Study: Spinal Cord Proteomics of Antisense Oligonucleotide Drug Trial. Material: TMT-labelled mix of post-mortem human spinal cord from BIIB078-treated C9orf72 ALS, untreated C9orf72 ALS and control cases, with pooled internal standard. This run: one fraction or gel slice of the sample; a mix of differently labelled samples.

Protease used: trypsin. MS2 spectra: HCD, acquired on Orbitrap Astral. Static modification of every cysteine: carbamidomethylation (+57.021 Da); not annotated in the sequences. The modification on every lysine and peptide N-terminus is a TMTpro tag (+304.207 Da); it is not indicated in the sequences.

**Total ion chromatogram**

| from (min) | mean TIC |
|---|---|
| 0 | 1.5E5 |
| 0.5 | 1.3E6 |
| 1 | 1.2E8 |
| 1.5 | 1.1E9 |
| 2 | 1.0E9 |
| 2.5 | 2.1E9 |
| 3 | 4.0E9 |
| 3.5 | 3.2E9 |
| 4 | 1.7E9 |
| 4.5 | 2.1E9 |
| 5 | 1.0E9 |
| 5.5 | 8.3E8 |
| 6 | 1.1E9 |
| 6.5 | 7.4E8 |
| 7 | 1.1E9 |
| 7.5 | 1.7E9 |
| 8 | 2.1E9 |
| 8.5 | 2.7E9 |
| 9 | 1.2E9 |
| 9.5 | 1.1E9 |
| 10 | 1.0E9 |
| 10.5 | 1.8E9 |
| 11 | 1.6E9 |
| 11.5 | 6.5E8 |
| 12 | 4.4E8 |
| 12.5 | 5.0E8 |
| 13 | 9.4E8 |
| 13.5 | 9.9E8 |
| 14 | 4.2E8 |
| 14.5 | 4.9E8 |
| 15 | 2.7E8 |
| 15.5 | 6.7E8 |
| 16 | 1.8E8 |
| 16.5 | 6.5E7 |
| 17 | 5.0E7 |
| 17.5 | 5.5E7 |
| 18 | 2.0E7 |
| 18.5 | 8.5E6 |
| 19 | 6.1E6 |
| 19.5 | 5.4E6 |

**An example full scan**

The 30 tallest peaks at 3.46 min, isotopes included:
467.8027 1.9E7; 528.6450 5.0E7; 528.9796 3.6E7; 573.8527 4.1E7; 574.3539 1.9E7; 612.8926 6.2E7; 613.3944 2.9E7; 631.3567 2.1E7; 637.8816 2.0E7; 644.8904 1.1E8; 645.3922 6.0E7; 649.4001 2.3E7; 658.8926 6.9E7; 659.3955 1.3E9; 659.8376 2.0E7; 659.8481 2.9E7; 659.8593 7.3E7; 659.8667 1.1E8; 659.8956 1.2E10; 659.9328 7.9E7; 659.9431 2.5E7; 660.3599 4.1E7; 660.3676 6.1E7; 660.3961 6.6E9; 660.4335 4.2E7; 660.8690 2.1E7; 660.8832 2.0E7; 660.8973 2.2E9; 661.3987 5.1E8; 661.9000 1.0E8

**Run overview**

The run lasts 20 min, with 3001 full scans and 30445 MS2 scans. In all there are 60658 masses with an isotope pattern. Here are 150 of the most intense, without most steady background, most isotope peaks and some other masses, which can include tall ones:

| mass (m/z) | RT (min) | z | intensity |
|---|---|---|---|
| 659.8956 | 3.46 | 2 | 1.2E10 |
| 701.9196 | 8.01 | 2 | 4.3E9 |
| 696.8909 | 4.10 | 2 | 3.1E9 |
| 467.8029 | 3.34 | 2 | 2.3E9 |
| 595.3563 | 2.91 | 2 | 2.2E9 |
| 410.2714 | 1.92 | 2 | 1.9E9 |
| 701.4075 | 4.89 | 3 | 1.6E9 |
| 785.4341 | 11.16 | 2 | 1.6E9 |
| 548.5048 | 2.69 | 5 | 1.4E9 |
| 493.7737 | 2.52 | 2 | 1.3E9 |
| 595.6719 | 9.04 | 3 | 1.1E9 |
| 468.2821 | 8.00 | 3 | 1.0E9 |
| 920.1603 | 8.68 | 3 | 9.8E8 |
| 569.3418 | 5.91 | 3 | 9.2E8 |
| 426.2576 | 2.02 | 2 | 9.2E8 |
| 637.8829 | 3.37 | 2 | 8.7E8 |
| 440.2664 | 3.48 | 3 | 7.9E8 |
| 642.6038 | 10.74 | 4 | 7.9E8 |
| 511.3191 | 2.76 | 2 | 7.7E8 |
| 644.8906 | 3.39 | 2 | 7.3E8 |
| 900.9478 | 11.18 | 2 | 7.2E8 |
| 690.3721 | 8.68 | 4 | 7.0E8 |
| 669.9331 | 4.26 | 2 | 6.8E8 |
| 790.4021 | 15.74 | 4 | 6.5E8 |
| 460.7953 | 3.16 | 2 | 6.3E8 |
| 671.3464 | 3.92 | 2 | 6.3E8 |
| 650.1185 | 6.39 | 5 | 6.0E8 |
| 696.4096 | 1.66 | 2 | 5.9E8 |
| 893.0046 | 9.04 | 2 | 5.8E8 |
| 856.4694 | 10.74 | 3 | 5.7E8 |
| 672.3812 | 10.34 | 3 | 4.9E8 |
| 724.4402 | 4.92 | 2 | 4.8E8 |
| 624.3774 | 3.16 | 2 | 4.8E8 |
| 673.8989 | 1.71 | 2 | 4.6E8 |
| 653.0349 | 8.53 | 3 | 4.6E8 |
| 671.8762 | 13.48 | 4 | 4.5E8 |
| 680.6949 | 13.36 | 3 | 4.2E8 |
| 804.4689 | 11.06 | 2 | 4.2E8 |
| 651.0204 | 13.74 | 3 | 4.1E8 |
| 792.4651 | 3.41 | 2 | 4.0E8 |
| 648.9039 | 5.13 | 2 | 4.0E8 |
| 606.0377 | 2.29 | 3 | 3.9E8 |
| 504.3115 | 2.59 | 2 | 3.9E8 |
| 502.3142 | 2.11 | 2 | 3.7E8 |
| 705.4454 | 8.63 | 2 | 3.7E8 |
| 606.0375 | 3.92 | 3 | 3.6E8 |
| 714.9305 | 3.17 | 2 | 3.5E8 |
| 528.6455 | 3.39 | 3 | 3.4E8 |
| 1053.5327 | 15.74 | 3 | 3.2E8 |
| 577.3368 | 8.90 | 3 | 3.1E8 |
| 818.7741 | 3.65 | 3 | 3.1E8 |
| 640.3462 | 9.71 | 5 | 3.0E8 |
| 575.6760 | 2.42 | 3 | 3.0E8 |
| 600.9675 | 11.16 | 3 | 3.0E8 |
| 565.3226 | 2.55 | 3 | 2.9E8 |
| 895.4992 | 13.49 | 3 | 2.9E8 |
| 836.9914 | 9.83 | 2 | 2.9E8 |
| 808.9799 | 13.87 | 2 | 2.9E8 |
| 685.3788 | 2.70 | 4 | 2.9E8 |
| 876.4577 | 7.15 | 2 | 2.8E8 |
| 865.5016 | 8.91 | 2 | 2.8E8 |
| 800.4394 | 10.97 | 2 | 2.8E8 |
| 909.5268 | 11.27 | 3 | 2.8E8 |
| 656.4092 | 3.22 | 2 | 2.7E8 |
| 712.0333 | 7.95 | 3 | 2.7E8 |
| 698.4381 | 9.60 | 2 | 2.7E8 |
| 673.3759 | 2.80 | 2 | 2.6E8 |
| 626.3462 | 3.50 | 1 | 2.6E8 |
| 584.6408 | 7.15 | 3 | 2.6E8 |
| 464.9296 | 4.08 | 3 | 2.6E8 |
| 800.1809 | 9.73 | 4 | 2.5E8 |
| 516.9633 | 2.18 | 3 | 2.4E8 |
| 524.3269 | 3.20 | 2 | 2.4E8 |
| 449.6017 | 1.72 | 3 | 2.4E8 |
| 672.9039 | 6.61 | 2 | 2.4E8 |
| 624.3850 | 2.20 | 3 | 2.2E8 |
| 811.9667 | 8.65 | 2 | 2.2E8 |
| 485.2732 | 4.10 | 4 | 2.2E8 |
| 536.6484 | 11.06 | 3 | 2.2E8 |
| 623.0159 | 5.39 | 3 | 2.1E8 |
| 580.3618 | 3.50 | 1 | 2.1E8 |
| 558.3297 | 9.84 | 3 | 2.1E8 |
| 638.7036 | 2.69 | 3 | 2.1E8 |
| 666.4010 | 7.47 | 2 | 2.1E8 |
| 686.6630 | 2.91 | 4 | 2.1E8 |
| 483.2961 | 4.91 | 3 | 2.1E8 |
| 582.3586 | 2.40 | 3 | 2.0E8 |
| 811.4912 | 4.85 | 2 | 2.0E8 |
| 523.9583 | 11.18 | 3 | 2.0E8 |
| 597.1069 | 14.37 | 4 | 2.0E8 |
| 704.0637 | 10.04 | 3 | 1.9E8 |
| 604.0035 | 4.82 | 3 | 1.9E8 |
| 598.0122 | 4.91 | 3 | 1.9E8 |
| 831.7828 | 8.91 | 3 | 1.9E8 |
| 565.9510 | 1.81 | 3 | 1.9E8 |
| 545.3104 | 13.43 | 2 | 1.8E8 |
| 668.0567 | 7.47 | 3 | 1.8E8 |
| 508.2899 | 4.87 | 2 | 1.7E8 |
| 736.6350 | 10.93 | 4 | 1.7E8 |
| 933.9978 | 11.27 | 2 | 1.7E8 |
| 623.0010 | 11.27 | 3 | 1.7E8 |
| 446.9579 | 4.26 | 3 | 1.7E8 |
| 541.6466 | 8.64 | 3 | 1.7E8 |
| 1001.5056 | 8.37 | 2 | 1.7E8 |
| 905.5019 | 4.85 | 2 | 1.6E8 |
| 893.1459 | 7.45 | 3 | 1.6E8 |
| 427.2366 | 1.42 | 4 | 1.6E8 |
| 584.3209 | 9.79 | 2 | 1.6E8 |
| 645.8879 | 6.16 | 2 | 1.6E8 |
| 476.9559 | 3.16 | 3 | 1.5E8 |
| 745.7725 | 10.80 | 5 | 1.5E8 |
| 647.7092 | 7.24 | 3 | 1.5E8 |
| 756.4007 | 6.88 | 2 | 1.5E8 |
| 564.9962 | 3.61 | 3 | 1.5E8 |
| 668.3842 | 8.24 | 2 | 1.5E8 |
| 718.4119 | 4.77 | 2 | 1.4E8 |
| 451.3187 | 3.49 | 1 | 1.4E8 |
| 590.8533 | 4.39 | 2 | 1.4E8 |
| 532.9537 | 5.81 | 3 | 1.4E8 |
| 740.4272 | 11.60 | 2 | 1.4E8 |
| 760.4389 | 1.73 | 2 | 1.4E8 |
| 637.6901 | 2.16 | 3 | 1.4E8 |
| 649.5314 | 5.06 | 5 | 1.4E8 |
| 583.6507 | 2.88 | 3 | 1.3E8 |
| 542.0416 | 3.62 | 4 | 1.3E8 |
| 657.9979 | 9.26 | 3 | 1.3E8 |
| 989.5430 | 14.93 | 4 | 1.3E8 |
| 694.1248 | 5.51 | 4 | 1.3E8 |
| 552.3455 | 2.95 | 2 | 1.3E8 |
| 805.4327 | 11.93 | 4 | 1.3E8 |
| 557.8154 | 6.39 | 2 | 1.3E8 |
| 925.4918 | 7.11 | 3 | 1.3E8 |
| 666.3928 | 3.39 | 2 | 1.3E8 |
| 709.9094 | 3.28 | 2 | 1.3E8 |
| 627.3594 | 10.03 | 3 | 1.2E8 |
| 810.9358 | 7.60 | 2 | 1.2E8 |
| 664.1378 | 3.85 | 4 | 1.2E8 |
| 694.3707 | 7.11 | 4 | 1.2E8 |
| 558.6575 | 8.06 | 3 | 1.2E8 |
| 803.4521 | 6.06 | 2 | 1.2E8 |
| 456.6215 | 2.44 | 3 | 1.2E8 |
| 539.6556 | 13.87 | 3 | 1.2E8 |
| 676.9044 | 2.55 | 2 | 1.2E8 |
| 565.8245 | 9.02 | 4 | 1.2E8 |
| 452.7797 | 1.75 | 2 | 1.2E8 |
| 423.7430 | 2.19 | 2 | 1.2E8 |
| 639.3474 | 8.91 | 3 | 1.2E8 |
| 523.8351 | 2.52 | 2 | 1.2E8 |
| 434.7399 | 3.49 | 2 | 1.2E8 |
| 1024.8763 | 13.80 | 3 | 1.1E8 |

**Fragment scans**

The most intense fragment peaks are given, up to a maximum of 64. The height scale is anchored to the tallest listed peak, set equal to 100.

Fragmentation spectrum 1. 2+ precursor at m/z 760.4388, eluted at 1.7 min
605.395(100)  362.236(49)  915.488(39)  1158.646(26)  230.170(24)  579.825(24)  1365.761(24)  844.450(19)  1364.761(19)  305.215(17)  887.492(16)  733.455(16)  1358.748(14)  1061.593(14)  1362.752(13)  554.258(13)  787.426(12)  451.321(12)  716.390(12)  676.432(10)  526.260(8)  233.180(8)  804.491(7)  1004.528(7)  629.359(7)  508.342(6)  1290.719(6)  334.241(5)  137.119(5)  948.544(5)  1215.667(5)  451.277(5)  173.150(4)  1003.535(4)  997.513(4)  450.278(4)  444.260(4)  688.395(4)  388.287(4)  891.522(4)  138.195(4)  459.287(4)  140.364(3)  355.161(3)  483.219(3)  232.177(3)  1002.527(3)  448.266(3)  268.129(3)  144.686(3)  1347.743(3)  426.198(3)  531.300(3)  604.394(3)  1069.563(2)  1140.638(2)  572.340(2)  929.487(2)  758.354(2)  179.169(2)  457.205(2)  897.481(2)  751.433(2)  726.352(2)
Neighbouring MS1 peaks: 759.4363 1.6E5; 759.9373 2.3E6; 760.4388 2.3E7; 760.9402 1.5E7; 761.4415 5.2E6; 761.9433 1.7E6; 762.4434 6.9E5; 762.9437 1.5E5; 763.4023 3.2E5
Labelled peaks: 605.40 = y3, 362.24 = b1, 915.49 = b8, 1158.65 = y10, 579.83 = y10²⁺, 844.45 = b7, 305.22 = cleaved tag, 887.49 = a8, 733.46 = y5, 1061.59 = y9, 787.43 = b6, 451.32 = y1, 716.39 = b5, 676.43 = y4, 804.49 = y6, 629.36 = b4, 508.34 = y2, 334.24 = a1, 948.54 = y8, 688.40 = a5, 891.52 = y7, 459.29 = b2, 355.16 = PP[+15.9949]GS internal, 483.22 = PP[+15.9949]GSAG internal, 268.13 = PP[+15.9949]G internal, 426.20 = PP[+15.9949]GSA internal, 531.30 = y9²⁺, 1069.56 = b10, 1140.64 = y10-H2O, 572.34 = b3, 457.21 = P[+15.9949]GSAGA internal, 897.48 = b8-H2O, 751.43 = prec-H2O²⁺
Likeliest peptide: GPP[+15.9949]GSAGAPGK
Certainty: 0.90
Other contenders: none
From: Collagen alpha-1(I) chain (COL1A1, P02452)

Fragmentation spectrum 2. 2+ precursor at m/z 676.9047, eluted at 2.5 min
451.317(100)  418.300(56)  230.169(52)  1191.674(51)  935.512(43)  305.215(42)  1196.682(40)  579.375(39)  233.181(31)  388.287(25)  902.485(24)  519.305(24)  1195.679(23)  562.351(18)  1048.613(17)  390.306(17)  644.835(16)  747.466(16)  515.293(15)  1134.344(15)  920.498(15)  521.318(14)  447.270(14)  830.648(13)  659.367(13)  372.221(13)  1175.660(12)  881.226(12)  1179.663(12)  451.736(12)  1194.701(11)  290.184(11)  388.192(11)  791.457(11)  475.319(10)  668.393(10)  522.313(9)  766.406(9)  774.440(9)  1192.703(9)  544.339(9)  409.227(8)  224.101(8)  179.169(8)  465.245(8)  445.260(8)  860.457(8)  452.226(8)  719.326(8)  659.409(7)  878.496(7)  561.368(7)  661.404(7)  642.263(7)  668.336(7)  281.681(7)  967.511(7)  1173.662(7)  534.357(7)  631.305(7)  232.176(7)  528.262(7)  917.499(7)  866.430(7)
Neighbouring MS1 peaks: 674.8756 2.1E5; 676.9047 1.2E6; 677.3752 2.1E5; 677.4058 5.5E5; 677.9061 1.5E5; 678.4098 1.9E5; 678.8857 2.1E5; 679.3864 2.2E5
Labelled peaks: 451.32 = y1, 418.30 = b1, 935.51 = y6, 305.22 = cleaved tag, 579.38 = y2, 902.49 = b6, 562.35 = b3, 390.31 = a1, 659.37 = b4-H2O, 791.46 = y4, 475.32 = b2, 668.39 = prec-NH3²⁺, 774.44 = b5, 544.34 = b3-H2O, 659.41 = y3-NH3, 878.50 = y5, 561.37 = y2-H2O, 534.36 = a3, 917.50 = y6-H2O
Likeliest peptide: LGSDPQK
Certainty: 0.95
Other contenders: none
From: Cytosolic non-specific dipeptidase (CNDP2, Q96KP4)

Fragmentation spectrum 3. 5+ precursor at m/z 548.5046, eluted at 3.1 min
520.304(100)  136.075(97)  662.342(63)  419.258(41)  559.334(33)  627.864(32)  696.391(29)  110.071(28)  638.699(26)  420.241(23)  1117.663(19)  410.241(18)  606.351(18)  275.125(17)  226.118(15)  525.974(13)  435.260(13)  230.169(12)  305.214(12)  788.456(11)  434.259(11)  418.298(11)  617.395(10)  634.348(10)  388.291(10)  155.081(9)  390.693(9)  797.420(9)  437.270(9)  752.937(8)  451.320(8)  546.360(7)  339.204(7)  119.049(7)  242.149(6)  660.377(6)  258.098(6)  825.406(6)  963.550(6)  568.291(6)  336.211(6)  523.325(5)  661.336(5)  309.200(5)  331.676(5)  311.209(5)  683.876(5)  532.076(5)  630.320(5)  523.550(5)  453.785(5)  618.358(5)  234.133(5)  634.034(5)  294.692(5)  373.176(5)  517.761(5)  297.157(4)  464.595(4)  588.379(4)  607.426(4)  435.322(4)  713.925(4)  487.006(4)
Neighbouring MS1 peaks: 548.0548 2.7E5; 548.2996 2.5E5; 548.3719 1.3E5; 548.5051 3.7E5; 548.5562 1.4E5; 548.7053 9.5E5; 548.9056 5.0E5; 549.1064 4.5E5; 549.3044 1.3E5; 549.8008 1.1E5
Labelled peaks: 520.30 = a2, 136.08 = immonium Y, 662.34 = b3, 559.33 = y7²⁺, 627.86 = y8²⁺, 696.39 = y9²⁺, 110.07 = immonium H, 638.70 = y15³⁺, 420.24 = b1, 1117.66 = y7, 410.24 = PGAIA internal, 606.35 = y14³⁺, 275.13 = HH internal, 226.12 = PGA internal, 525.97 = y11³⁺, 305.21 = cleaved tag, 788.46 = y11²⁺, 634.35 = a3, 155.08 = PG internal, 752.94 = y10²⁺, 339.20 = PGAI internal, 242.15 = GAI internal, 825.41 = b4, 523.33 = PGAIAI internal, 453.79 = y5²⁺, 464.60 = y9³⁺, 607.43 = y2
Likeliest peptide: DQNYPGAIAIHHPNVAEKR
Certainty: 0.99
Other contenders: none
From: Protease 1 (P15636, Achromobacter lyticus), a common contaminant

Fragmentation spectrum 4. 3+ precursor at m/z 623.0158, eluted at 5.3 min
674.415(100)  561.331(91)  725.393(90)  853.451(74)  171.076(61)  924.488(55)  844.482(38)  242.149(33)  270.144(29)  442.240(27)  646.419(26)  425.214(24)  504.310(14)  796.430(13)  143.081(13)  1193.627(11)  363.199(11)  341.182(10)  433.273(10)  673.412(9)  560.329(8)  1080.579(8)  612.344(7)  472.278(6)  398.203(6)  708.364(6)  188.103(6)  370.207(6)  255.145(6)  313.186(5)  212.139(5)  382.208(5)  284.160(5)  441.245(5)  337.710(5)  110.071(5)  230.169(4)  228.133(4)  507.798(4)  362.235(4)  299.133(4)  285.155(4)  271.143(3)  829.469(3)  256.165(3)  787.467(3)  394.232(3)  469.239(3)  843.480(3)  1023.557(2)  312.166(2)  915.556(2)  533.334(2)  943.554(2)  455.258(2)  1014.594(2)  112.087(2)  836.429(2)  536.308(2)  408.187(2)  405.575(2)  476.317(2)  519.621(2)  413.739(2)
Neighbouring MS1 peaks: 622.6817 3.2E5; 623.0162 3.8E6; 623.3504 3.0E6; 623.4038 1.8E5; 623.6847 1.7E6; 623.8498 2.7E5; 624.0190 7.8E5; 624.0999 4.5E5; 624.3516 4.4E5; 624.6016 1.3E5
Labelled peaks: 674.42 = b5, 561.33 = b4, 725.39 = y7, 853.45 = y9, 171.08 = P[+15.9949]G internal, 924.49 = y10, 844.48 = b7, 242.15 = AGL internal, 270.14 = P[+15.9949]GV internal, 442.24 = y4, 646.42 = a5, 425.21 = y4-NH3, 504.31 = b3, 796.43 = y8, 143.08 = AA internal, 1193.63 = y13, 363.20 = y7²⁺, 341.18 = GLP[+15.9949]G internal, 433.27 = b2, 1080.58 = y12, 612.34 = y6, 398.20 = P[+15.9949]GVAG internal, 708.36 = y7-NH3, 255.15 = y2-NH3, 313.19 = AAGL internal, 284.16 = GLP[+15.9949] internal, 228.13 = GVA internal, 362.24 = b1, 299.13 = GAP[+15.9949]G internal, 285.16 = GVAG internal, 787.47 = b6, 469.24 = P[+15.9949]GVAGA internal, 1023.56 = y11, 312.17 = y3-NH3, 915.56 = a8, 533.33 = a4, 943.55 = b8, 1014.59 = b9, 112.09 = immonium R-NH3, 836.43 = y9-NH3, 476.32 = a3
Likeliest peptide: GAAGLP[+15.9949]GVAGAP[+15.9949]GLP[+15.9949]GPR
Certainty: 0.75
Other contenders: none
From: Collagen alpha-2(I) chain (COL1A2, P08123), if the peptide is right

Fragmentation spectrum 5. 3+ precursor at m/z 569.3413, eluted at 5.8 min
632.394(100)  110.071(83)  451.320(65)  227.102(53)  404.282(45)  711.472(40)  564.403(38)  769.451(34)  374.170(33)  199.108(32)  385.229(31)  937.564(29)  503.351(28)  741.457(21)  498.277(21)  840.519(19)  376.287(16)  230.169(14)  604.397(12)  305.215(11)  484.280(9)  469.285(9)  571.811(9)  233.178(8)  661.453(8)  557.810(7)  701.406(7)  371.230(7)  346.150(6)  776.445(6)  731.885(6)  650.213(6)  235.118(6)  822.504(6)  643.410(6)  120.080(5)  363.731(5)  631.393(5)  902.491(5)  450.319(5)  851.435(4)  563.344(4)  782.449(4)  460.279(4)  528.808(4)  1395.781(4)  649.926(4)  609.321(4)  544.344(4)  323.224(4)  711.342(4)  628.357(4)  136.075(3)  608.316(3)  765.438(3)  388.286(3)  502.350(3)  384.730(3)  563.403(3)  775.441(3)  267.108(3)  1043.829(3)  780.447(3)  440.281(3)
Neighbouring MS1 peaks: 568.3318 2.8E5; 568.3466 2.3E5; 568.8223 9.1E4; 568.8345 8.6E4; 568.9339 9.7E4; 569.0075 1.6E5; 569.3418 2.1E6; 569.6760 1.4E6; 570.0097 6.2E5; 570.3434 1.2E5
Labelled peaks: 632.39 = b3, 110.07 = immonium H, 451.32 = y1, 227.10 = PE internal, 404.28 = b1, 711.47 = y3, 564.40 = y2, 769.45 = b4, 374.17 = PEF internal, 199.11 = PE-CO internal, 385.23 = b4²⁺, 937.56 = y5, 503.35 = b2, 741.46 = a4, 498.28 = b6²⁺, 840.52 = y4, 376.29 = a1, 604.40 = a3, 305.22 = cleaved tag, 469.29 = y5²⁺, 571.81 = b7²⁺, 235.12 = HP internal, 822.50 = y4-H2O, 120.08 = immonium F, 563.34 = prec-H2O³⁺, 460.28 = y5-H2O²⁺, 528.81 = y6-H2O²⁺, 628.36 = b8²⁺, 267.11 = EH internal
Likeliest peptide: VVEHPEFLK
Certainty: 0.99
Other contenders: none
From: Gelsolin (GSN, P06396)

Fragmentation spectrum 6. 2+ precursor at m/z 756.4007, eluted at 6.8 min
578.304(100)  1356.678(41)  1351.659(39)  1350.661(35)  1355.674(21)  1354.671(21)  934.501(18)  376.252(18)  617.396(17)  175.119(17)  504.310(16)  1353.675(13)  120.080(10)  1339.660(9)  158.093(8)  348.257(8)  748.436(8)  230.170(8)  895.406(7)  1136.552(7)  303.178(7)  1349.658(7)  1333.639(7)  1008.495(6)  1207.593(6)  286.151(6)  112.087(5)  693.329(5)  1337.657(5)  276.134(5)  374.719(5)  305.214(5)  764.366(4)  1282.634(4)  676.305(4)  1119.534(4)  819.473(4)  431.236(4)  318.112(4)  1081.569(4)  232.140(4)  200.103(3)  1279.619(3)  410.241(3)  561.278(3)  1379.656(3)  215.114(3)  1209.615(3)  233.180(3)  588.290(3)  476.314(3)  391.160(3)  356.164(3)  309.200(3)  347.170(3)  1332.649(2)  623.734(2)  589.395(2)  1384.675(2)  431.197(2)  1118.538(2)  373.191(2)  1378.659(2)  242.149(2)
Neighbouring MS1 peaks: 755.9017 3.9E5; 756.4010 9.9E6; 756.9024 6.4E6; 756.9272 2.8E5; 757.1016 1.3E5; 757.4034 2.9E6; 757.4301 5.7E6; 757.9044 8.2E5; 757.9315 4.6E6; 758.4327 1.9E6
Labelled peaks: 578.30 = y5, 934.50 = b6, 376.25 = b1, 617.40 = b3, 175.12 = y1, 504.31 = b2, 120.08 = immonium F, 158.09 = y1-NH3, 348.26 = a1, 748.44 = b4, 895.41 = y8, 1136.55 = y10, 303.18 = y3, 1008.50 = y9, 286.15 = y3-NH3, 112.09 = immonium R-NH3, 693.33 = y6, 276.13 = FQ internal, 305.21 = cleaved tag, 764.37 = y7, 676.31 = y6-NH3, 1119.53 = y10-NH3, 819.47 = b5, 431.24 = y4, 318.11 = MAD internal, 1081.57 = b7, 232.14 = y2, 200.10 = QA internal, 561.28 = y5-NH3, 215.11 = y2-NH3, 1209.62 = b8, 476.31 = a2, 391.16 = DFQ internal, 347.17 = y6²⁺, 589.40 = a3, 431.20 = LMAD internal, 1118.54 = y10-H2O, 373.19 = QLM internal, 242.15 = QL internal
Likeliest peptide: AQLMADFQAGR
Certainty: 0.99
Other contenders: none
From: Plectin (PLEC, Q15149)

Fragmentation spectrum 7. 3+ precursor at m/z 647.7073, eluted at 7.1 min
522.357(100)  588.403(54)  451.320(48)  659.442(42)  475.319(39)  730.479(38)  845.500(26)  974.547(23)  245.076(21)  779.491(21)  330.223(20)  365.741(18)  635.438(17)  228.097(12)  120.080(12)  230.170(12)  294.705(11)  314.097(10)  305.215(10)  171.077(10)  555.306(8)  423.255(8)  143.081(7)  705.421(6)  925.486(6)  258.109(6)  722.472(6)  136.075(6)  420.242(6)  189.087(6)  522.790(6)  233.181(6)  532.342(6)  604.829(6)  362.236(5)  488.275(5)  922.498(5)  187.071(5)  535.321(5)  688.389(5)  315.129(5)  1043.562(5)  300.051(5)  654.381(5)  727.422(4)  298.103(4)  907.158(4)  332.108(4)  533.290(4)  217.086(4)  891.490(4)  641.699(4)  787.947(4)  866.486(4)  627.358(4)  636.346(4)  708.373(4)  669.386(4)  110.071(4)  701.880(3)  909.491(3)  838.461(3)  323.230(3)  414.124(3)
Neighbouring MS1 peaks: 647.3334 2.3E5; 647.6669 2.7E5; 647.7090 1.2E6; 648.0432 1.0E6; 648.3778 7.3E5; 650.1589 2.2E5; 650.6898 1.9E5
Labelled peaks: 522.36 = y2, 588.40 = b3, 451.32 = y1, 659.44 = b4, 475.32 = b2, 730.48 = b5, 845.50 = b6, 974.55 = b7, 245.08 = DE internal, 779.49 = y5, 635.44 = y3, 314.10 = DES-H2O internal, 305.22 = cleaved tag, 171.08 = ST-H2O internal, 143.08 = AA internal, 258.11 = AAD internal, 722.47 = y4, 189.09 = ST internal, 362.24 = b1, 187.07 = AD internal, 1043.56 = b8-H2O, 332.11 = DES internal, 641.70 = prec-H2O³⁺
Likeliest peptide: GILAADESTGSIAK
Certainty: 0.99
Other contenders: none
From: Fructose-bisphosphate aldolase A (ALDOA, P04075)

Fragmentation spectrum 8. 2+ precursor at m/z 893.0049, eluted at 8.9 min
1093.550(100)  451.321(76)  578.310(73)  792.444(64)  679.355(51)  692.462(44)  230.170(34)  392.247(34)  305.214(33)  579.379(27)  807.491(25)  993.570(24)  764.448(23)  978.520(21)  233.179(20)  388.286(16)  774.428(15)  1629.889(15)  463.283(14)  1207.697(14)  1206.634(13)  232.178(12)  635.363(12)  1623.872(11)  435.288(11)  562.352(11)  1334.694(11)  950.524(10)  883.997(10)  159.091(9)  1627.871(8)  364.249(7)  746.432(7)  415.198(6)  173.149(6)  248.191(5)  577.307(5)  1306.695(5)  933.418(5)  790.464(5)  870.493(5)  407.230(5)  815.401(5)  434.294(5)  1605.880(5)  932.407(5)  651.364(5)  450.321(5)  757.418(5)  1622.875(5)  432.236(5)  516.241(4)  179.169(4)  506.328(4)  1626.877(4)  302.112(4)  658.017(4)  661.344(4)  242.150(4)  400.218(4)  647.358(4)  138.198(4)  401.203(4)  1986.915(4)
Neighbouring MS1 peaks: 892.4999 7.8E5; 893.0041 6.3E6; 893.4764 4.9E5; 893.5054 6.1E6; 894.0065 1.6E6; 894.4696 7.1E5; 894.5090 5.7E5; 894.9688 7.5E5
Labelled peaks: 1093.55 = b7, 451.32 = y1, 578.31 = b3, 792.44 = b5, 679.36 = b4, 692.46 = y3, 392.25 = b1, 305.21 = cleaved tag, 579.38 = y2, 807.49 = y4, 993.57 = y5, 764.45 = a5, 978.52 = b6, 774.43 = b5-H2O, 463.28 = b2, 1207.70 = y7, 1206.63 = b8, 435.29 = a2, 562.35 = y2-NH3, 1334.69 = b9, 950.52 = a6, 884.00 = prec-H2O²⁺, 159.09 = immonium W, 364.25 = a1, 415.20 = LWD internal, 1306.70 = a9, 790.46 = y4-NH3, 434.29 = y1-NH3, 651.36 = a4, 302.11 = WD internal, 661.34 = b4-H2O, 242.15 = IQ internal, 401.20 = ADTL internal
Likeliest peptide: SADTLWDIQK
Certainty: 0.99
Other contenders: none
From: L-lactate dehydrogenase B chain (LDHB, P07195)

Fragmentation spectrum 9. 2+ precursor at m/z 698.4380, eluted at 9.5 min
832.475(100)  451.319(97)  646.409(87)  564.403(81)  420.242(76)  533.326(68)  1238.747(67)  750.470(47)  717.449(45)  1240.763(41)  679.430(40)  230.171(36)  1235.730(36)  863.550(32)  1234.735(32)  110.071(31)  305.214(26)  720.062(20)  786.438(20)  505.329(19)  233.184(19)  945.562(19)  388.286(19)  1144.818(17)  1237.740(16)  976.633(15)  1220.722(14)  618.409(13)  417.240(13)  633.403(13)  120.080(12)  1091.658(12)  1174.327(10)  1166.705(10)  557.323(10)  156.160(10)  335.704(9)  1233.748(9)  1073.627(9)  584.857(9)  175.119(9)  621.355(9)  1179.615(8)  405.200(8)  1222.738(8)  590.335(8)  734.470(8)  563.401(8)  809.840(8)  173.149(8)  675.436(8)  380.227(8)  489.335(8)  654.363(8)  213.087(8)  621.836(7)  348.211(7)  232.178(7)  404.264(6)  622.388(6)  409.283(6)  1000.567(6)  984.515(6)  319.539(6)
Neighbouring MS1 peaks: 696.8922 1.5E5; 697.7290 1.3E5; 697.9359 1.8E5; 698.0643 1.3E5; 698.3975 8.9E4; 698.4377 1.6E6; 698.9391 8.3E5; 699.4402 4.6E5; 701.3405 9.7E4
Labelled peaks: 832.48 = b5, 451.32 = y1, 646.41 = b3, 564.40 = y2, 420.24 = b1, 533.33 = b2, 750.47 = y4, 717.45 = b4, 679.43 = y3, 863.55 = y5, 305.21 = cleaved tag, 505.33 = a2, 945.56 = b6, 976.63 = y6, 618.41 = a3
Likeliest peptide: DLIADLK
Certainty: 0.99
Other contenders: none
From: Annexin A6 (ANXA6, P08133)

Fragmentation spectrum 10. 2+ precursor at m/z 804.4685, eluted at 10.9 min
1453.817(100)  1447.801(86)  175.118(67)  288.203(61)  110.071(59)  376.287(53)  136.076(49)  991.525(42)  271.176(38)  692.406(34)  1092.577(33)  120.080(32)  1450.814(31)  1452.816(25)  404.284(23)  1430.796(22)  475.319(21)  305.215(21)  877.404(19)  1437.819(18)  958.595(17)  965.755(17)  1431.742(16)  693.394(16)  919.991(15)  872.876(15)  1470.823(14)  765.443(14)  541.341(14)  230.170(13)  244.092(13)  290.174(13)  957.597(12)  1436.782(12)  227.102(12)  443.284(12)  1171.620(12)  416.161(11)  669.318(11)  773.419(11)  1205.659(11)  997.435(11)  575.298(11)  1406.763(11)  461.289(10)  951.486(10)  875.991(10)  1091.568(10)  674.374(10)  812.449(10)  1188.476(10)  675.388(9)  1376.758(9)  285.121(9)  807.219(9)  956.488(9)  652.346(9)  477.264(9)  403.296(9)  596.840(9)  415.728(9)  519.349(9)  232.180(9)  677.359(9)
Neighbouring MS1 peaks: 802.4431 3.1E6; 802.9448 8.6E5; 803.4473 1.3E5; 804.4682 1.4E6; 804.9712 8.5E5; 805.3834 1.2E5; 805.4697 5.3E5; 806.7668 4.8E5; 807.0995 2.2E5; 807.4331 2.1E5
Labelled peaks: 175.12 = y1, 288.20 = y2, 376.29 = a1, 136.08 = immonium Y, 271.18 = y2-NH3, 404.28 = b1, 305.22 = cleaved tag, 957.60 = b6, 1091.57 = y9
Likeliest peptide: VLTPELYAELR
Certainty: 0.99
Other contenders: none
From: Creatine kinase B-type (CKB, P12277)

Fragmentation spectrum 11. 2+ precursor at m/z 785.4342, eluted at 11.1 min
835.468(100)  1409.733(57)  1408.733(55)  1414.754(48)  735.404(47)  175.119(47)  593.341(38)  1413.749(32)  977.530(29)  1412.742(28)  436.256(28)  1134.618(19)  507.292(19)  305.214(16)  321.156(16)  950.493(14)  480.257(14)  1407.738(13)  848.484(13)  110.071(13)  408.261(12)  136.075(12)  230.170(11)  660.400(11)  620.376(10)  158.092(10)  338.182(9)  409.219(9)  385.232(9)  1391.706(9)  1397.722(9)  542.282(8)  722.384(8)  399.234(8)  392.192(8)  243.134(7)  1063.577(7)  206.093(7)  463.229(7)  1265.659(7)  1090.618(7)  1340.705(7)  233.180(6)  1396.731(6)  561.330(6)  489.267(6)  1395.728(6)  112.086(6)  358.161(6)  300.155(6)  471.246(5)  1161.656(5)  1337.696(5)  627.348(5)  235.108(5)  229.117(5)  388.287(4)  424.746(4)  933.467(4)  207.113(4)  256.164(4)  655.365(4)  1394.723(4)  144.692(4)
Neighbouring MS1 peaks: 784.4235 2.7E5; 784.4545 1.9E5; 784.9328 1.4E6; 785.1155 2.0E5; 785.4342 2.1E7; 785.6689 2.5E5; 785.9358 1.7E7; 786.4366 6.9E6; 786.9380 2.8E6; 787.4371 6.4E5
Labelled peaks: 835.47 = y7, 735.40 = b4, 175.12 = y1, 593.34 = y5, 977.53 = b6, 436.26 = b1, 1134.62 = y10, 507.29 = b2, 305.21 = cleaved tag, 321.16 = y2-NH3, 950.49 = y8, 480.26 = y4, 848.48 = b5, 408.26 = a1, 136.08 = immonium Y, 620.38 = b3, 158.09 = y1-NH3, 338.18 = y2, 409.22 = y3, 722.38 = y6, 392.19 = y3-NH3, 243.13 = IE internal, 1063.58 = y9, 463.23 = y4-NH3, 1090.62 = b7, 112.09 = immonium R-NH3, 358.16 = DIE internal, 300.16 = ALD internal, 471.25 = LDIE internal, 1161.66 = b8, 235.11 = AY internal, 229.12 = LD internal, 933.47 = y8-NH3, 207.11 = AY-CO internal, 256.16 = IAA internal
Likeliest peptide: MALDIEIAAYR
Certainty: 0.99
Other contenders: none
From: Neurofilament light polypeptide (NEFL, P07196) (or a close relative)

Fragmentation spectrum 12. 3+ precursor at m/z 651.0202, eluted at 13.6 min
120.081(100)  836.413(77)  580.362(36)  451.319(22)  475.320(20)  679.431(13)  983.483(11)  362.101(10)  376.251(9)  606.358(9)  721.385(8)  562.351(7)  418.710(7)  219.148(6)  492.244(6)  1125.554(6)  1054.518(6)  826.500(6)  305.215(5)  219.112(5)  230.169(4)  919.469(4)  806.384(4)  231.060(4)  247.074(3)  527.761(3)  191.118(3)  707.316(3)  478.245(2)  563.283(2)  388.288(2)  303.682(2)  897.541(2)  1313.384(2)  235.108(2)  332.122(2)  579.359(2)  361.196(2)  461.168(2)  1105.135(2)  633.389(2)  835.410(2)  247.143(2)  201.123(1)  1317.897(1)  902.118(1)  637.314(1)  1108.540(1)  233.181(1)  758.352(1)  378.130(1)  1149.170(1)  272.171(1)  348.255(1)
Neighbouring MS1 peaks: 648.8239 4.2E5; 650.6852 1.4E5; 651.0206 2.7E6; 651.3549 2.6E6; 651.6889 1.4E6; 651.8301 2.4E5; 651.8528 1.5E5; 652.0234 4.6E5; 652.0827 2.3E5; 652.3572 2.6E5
Labelled peaks: 120.08 = immonium F, 836.41 = b5, 580.36 = y2, 451.32 = y1, 475.32 = b2, 679.43 = y3, 983.48 = b6, 362.10 = MDD internal, 376.25 = b1, 606.36 = b3, 721.39 = b4, 562.35 = y2-H2O, 219.15 = FV-CO internal, 1125.55 = b8, 1054.52 = b7, 826.50 = y4, 305.22 = cleaved tag, 219.11 = FA internal, 231.06 = DD internal, 247.07 = MD internal, 191.12 = FA-CO internal, 897.54 = y5, 461.17 = VMDD internal, 247.14 = FV internal, 378.13 = DDF internal, 348.26 = a1
Likeliest peptide: AVMDDFAAFVEK
Certainty: 0.99
Other contenders: none
From: Albumin (ALB, P02768)

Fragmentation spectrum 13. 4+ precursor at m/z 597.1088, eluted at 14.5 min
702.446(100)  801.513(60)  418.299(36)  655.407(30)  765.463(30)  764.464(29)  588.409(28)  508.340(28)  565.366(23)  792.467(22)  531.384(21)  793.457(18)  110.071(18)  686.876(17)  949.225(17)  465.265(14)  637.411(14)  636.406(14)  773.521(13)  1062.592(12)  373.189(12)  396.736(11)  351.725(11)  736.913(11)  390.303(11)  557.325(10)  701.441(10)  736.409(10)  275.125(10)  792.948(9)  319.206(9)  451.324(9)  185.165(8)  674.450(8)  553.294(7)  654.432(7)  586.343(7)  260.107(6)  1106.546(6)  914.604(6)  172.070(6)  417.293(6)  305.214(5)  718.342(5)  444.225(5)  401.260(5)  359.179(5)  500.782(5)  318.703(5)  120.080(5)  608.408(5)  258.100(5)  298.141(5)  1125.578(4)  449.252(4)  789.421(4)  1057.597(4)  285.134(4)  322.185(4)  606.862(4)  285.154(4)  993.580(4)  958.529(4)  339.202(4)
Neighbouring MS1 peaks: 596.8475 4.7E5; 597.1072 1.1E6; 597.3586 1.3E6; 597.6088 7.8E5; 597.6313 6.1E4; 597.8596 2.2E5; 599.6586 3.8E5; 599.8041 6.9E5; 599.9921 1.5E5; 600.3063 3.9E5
Labelled peaks: 702.45 = b4, 801.51 = b5, 418.30 = b1, 655.41 = y3, 588.41 = b3, 508.34 = y2, 792.47 = y4, 531.38 = b2, 110.07 = immonium H, 686.88 = y9²⁺, 465.27 = y5²⁺, 773.52 = a5, 373.19 = LVC internal, 396.74 = y4²⁺, 736.91 = y10²⁺ M+1, 390.30 = a1, 557.33 = y7²⁺, 736.41 = y10²⁺, 275.13 = HH internal, 792.95 = y11²⁺, 451.32 = y1, 674.45 = a4, 260.11 = VC internal, 914.60 = b6, 172.07 = GN internal, 305.21 = cleaved tag, 444.23 = CVLA internal, 500.78 = y6²⁺, 120.08 = immonium F, 285.13 = HF internal, 322.19 = LAH internal, 606.86 = y8²⁺, 285.15 = LGN internal
Likeliest peptide: LLGNVLVCVLAHHFGK
Certainty: 0.99
Other contenders: none
From: Hemoglobin subunit beta (HBB, P68871) (or a close relative)

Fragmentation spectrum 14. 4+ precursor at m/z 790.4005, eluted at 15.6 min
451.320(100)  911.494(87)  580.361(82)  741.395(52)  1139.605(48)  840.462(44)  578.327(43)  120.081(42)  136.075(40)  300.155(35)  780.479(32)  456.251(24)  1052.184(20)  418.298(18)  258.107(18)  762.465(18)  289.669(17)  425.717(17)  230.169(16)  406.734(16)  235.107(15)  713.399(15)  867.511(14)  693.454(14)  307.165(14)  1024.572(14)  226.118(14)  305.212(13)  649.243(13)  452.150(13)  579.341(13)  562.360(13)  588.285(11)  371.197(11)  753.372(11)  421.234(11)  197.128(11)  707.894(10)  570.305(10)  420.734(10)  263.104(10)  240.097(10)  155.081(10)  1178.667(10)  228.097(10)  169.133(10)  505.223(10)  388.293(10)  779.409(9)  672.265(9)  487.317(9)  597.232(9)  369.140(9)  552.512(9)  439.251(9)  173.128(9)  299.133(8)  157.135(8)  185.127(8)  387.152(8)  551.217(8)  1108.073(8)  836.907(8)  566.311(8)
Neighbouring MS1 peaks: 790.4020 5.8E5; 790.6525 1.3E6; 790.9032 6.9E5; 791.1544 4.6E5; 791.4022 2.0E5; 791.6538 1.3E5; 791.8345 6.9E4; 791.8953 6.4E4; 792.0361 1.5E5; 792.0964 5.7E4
Labelled peaks: 451.32 = y1, 911.49 = b5, 580.36 = y2, 741.40 = b3, 1139.61 = b7, 840.46 = b4, 578.33 = b2, 120.08 = immonium F, 136.08 = immonium Y, 300.16 = ALD internal, 780.48 = y4, 418.30 = b1, 258.11 = EQ internal, 762.47 = y4-H2O, 235.11 = DF-CO internal, 713.40 = a3, 867.51 = y5, 693.45 = y3, 1024.57 = b6, 305.21 = cleaved tag, 562.36 = y2-H2O, 263.10 = DF internal, 240.10 = EQ-H2O internal, 369.14 = EQE-H2O internal, 157.14 = AL-CO internal, 185.13 = AL internal, 387.15 = EQE internal
Likeliest peptide: LCYVALDFEQEMATAASSSSLEK
Certainty: 0.99
Other contenders: none
From: Actin, cytoplasmic 2 (ACTG1, P63261) (or a close relative)

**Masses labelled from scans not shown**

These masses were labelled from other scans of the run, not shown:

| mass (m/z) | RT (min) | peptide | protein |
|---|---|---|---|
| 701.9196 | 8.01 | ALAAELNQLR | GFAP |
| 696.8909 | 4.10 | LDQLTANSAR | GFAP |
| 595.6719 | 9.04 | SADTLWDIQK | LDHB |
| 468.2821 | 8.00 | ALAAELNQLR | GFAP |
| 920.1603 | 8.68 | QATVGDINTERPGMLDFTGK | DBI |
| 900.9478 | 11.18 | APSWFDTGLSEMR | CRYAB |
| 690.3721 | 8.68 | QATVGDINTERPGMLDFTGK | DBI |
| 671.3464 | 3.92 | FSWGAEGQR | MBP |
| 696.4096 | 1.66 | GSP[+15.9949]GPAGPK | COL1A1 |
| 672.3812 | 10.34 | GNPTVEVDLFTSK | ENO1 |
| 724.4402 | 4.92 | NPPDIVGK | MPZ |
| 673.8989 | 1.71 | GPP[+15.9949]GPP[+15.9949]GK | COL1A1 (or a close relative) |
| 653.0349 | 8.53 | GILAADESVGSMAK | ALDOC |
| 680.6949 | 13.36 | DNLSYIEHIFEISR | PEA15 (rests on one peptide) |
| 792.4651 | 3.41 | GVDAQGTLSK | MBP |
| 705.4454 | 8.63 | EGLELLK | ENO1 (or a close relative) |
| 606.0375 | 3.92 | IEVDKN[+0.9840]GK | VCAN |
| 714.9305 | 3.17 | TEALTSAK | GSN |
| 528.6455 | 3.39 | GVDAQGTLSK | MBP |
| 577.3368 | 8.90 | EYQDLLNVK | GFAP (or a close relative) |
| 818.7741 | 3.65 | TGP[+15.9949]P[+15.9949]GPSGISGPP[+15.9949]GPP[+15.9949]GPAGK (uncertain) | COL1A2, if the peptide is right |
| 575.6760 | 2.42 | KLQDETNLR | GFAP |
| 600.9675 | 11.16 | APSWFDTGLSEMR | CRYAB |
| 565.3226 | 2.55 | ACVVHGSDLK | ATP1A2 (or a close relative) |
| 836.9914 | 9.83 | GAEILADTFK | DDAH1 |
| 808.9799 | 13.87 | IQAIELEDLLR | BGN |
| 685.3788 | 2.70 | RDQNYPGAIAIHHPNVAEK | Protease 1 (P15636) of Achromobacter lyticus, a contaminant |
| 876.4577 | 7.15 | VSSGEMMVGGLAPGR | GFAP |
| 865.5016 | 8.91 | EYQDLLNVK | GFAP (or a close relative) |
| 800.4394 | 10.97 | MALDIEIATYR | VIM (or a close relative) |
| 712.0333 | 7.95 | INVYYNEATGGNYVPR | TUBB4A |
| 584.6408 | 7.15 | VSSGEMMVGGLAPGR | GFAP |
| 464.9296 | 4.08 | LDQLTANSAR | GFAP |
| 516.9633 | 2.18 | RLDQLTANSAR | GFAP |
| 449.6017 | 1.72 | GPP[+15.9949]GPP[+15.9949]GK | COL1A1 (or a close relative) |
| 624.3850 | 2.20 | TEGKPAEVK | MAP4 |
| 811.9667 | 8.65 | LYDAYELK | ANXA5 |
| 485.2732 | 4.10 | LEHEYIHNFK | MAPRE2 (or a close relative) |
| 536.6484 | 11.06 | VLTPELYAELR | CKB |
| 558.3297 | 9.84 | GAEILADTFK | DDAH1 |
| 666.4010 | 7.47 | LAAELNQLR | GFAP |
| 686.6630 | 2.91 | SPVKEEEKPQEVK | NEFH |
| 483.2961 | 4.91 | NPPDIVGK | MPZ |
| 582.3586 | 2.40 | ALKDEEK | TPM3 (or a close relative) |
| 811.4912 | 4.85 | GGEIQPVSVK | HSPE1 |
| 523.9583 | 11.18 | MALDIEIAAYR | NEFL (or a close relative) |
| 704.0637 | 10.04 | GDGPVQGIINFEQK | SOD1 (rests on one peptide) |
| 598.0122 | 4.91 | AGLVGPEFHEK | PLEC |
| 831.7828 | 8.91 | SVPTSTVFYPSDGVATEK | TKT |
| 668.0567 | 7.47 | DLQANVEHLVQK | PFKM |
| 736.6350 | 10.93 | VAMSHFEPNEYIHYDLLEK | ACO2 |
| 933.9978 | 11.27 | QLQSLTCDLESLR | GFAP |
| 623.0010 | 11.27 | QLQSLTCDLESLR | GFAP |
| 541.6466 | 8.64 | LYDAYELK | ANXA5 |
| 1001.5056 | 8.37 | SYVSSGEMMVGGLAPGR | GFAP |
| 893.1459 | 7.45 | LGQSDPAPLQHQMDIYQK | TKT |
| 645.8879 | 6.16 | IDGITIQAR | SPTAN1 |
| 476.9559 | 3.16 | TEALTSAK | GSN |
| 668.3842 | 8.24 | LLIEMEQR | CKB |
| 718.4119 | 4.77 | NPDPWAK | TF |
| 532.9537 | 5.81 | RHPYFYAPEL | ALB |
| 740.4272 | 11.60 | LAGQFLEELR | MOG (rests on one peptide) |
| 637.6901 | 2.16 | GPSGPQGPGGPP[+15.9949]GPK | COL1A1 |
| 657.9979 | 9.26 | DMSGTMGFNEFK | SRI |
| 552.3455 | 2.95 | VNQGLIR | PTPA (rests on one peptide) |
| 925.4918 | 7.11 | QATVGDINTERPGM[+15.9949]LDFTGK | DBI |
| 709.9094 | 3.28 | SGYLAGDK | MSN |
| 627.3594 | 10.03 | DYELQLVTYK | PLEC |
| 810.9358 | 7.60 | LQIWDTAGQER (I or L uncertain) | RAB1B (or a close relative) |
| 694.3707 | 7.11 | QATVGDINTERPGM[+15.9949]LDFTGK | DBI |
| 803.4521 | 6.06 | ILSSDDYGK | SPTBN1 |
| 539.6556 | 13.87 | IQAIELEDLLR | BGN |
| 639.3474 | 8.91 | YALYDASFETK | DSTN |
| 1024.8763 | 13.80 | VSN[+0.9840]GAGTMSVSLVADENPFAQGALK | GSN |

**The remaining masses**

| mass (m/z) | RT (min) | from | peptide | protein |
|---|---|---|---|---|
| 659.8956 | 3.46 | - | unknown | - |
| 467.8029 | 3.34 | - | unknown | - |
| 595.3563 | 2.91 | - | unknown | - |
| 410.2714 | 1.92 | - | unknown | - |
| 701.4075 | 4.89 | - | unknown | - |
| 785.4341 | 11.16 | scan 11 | MALDIEIAAYR | NEFL (or a close relative) |
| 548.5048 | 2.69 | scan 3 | DQNYPGAIAIHHPNVAEKR | Protease 1 (P15636) of Achromobacter lyticus, a contaminant |
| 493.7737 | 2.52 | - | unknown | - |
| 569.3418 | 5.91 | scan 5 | VVEHPEFLK | GSN |
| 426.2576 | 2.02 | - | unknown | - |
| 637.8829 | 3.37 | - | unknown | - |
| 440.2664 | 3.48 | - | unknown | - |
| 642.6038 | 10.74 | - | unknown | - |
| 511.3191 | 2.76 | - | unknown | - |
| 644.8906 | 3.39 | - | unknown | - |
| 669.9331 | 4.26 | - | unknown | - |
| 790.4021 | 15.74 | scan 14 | LCYVALDFEQEMATAASSSSLEK | ACTG1 (or a close relative) |
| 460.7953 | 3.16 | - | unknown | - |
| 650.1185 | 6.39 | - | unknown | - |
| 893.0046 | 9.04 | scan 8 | SADTLWDIQK | LDHB |
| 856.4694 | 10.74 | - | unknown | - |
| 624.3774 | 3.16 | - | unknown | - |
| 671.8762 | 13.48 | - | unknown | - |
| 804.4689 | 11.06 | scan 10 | VLTPELYAELR | CKB |
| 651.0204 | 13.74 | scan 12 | AVMDDFAAFVEK | ALB |
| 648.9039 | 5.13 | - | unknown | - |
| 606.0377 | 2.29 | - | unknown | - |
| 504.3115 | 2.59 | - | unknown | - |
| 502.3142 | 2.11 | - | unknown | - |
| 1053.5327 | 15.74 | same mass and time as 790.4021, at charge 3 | LCYVALDFEQEMATAASSSSLEK | ACTG1 (or a close relative) |
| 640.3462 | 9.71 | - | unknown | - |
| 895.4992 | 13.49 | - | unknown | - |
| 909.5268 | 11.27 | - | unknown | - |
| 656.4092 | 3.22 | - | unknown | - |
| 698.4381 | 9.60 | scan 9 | DLIADLK | ANXA6 |
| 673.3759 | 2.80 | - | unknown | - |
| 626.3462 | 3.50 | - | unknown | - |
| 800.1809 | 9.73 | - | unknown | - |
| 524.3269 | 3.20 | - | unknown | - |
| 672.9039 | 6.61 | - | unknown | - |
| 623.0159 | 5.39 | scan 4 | GAAGLP[+15.9949]GVAGAP[+15.9949]GLP[+15.9949]GPR (uncertain) | COL1A2, if the peptide is right |
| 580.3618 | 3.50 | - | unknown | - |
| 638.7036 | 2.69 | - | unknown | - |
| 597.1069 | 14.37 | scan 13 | LLGNVLVCVLAHHFGK | HBB (or a close relative) |
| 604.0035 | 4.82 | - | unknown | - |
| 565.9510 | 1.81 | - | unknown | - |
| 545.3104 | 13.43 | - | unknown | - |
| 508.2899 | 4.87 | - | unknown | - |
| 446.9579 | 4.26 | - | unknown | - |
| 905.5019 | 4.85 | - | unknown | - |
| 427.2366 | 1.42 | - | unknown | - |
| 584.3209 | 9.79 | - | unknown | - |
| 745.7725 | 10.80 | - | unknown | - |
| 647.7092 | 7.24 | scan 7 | GILAADESTGSIAK | ALDOA |
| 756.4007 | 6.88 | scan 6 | AQLMADFQAGR | PLEC |
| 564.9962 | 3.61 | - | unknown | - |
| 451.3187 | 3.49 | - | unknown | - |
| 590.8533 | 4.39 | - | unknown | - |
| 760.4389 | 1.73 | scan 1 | GPP[+15.9949]GSAGAPGK | COL1A1 |
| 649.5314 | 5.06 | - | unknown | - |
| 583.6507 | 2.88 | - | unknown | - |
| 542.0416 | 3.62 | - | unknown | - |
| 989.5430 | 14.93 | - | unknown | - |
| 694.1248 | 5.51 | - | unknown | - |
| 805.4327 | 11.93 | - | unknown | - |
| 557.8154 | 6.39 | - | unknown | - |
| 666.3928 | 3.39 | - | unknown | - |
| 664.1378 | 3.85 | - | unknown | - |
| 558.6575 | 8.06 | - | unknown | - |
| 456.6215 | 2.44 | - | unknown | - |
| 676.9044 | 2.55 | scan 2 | LGSDPQK | CNDP2 |
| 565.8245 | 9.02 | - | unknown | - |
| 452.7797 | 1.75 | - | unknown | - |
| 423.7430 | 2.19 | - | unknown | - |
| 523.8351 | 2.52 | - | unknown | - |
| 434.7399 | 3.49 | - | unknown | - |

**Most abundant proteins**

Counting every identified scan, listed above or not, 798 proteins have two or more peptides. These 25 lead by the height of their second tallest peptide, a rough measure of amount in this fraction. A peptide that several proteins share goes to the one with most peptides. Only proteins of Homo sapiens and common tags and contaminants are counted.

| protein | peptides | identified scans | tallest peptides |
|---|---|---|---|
| Glial fibrillary acidic protein (GFAP, P14136) | 49 | 98 | 4.3E9 3.1E9 3.1E8 |
| Myelin basic protein (MBP, P02686) | 19 | 41 | 6.3E8 4.0E8 1.5E8 |
| Alpha-enolase (ENO1, P06733) | 14 | 21 | 4.9E8 3.7E8 4.6E7 |
| Gelsolin (GSN, P06396) | 12 | 24 | 9.2E8 3.5E8 1.1E8 |
| Protease 1 (P15636, Achromobacter lyticus), a common contaminant | 7 | 16 | 1.4E9 2.9E8 7.1E6 |
| Collagen alpha-1(I) chain (COL1A1, P02452) | 11 | 18 | 5.9E8 2.4E8 1.4E8 |
| Collagen alpha-2(I) chain (COL1A2, P08123) | 6 | 11 | 3.1E8 2.1E8 2.2E7 |
| Transketolase (TKT, P29401) | 6 | 13 | 1.9E8 1.6E8 6.2E6 |
| Plectin (PLEC, Q15149) | 25 | 43 | 1.9E8 1.5E8 1.2E8 |
| Creatine kinase B-type (CKB, P12277) | 10 | 17 | 4.2E8 1.5E8 6.2E6 |
| Albumin (ALB, P02768) | 23 | 42 | 4.1E8 1.4E8 7.4E7 |
| ATP-dependent 6-phosphofructokinase, muscle type (PFKM, P08237) | 6 | 9 | 1.8E8 1.1E8 1.5E6 |
| Fructose-bisphosphate aldolase A (ALDOA, P04075) | 5 | 7 | 1.5E8 7.3E7 5.6E6 |
| Spectrin beta chain, non-erythrocytic 1 (SPTBN1, Q01082) | 21 | 34 | 1.2E8 6.2E7 4.6E7 |
| Pyruvate kinase PKM (PKM, P14618) | 16 | 22 | 8.9E7 6.2E7 1.1E7 |
| Actin, cytoplasmic 2 (ACTG1, P63261) | 18 | 34 | 6.5E8 6.1E7 2.5E7 |
| Sodium/potassium-transporting ATPase subunit alpha-2 (ATP1A2, P50993) | 14 | 21 | 2.9E8 5.5E7 3.5E7 |
| Glyceraldehyde-3-phosphate dehydrogenase (GAPDH, P04406) | 19 | 31 | 1.0E8 5.3E7 2.7E7 |
| Eukaryotic initiation factor 4A-II (EIF4A2, Q14240) | 5 | 8 | 5.5E7 5.2E7 3.1E7 |
| Glycerol-3-phosphate dehydrogenase [NAD(+)], cytoplasmic (GPD1, P21695) | 4 | 5 | 4.9E7 4.7E7 9.5E5 |
| Neurofilament medium polypeptide (NEFM, P07197) | 18 | 26 | 7.0E7 4.5E7 2.2E7 |
| Cytoplasmic dynein 1 heavy chain 1 (DYNC1H1, Q14204) | 26 | 35 | 7.7E7 4.4E7 2.1E7 |
| Succinyl-CoA:3-ketoacid coenzyme A transferase 1, mitochondrial (OXCT1, P55809) | 3 | 5 | 4.8E7 3.9E7 2.8E6 |
| Endoplasmin (HSP90B1, P14625) | 6 | 10 | 4.6E7 3.6E7 1.4E6 |
| Hemoglobin subunit beta (HBB, P68871) | 9 | 22 | 2.0E8 3.3E7 2.8E7 |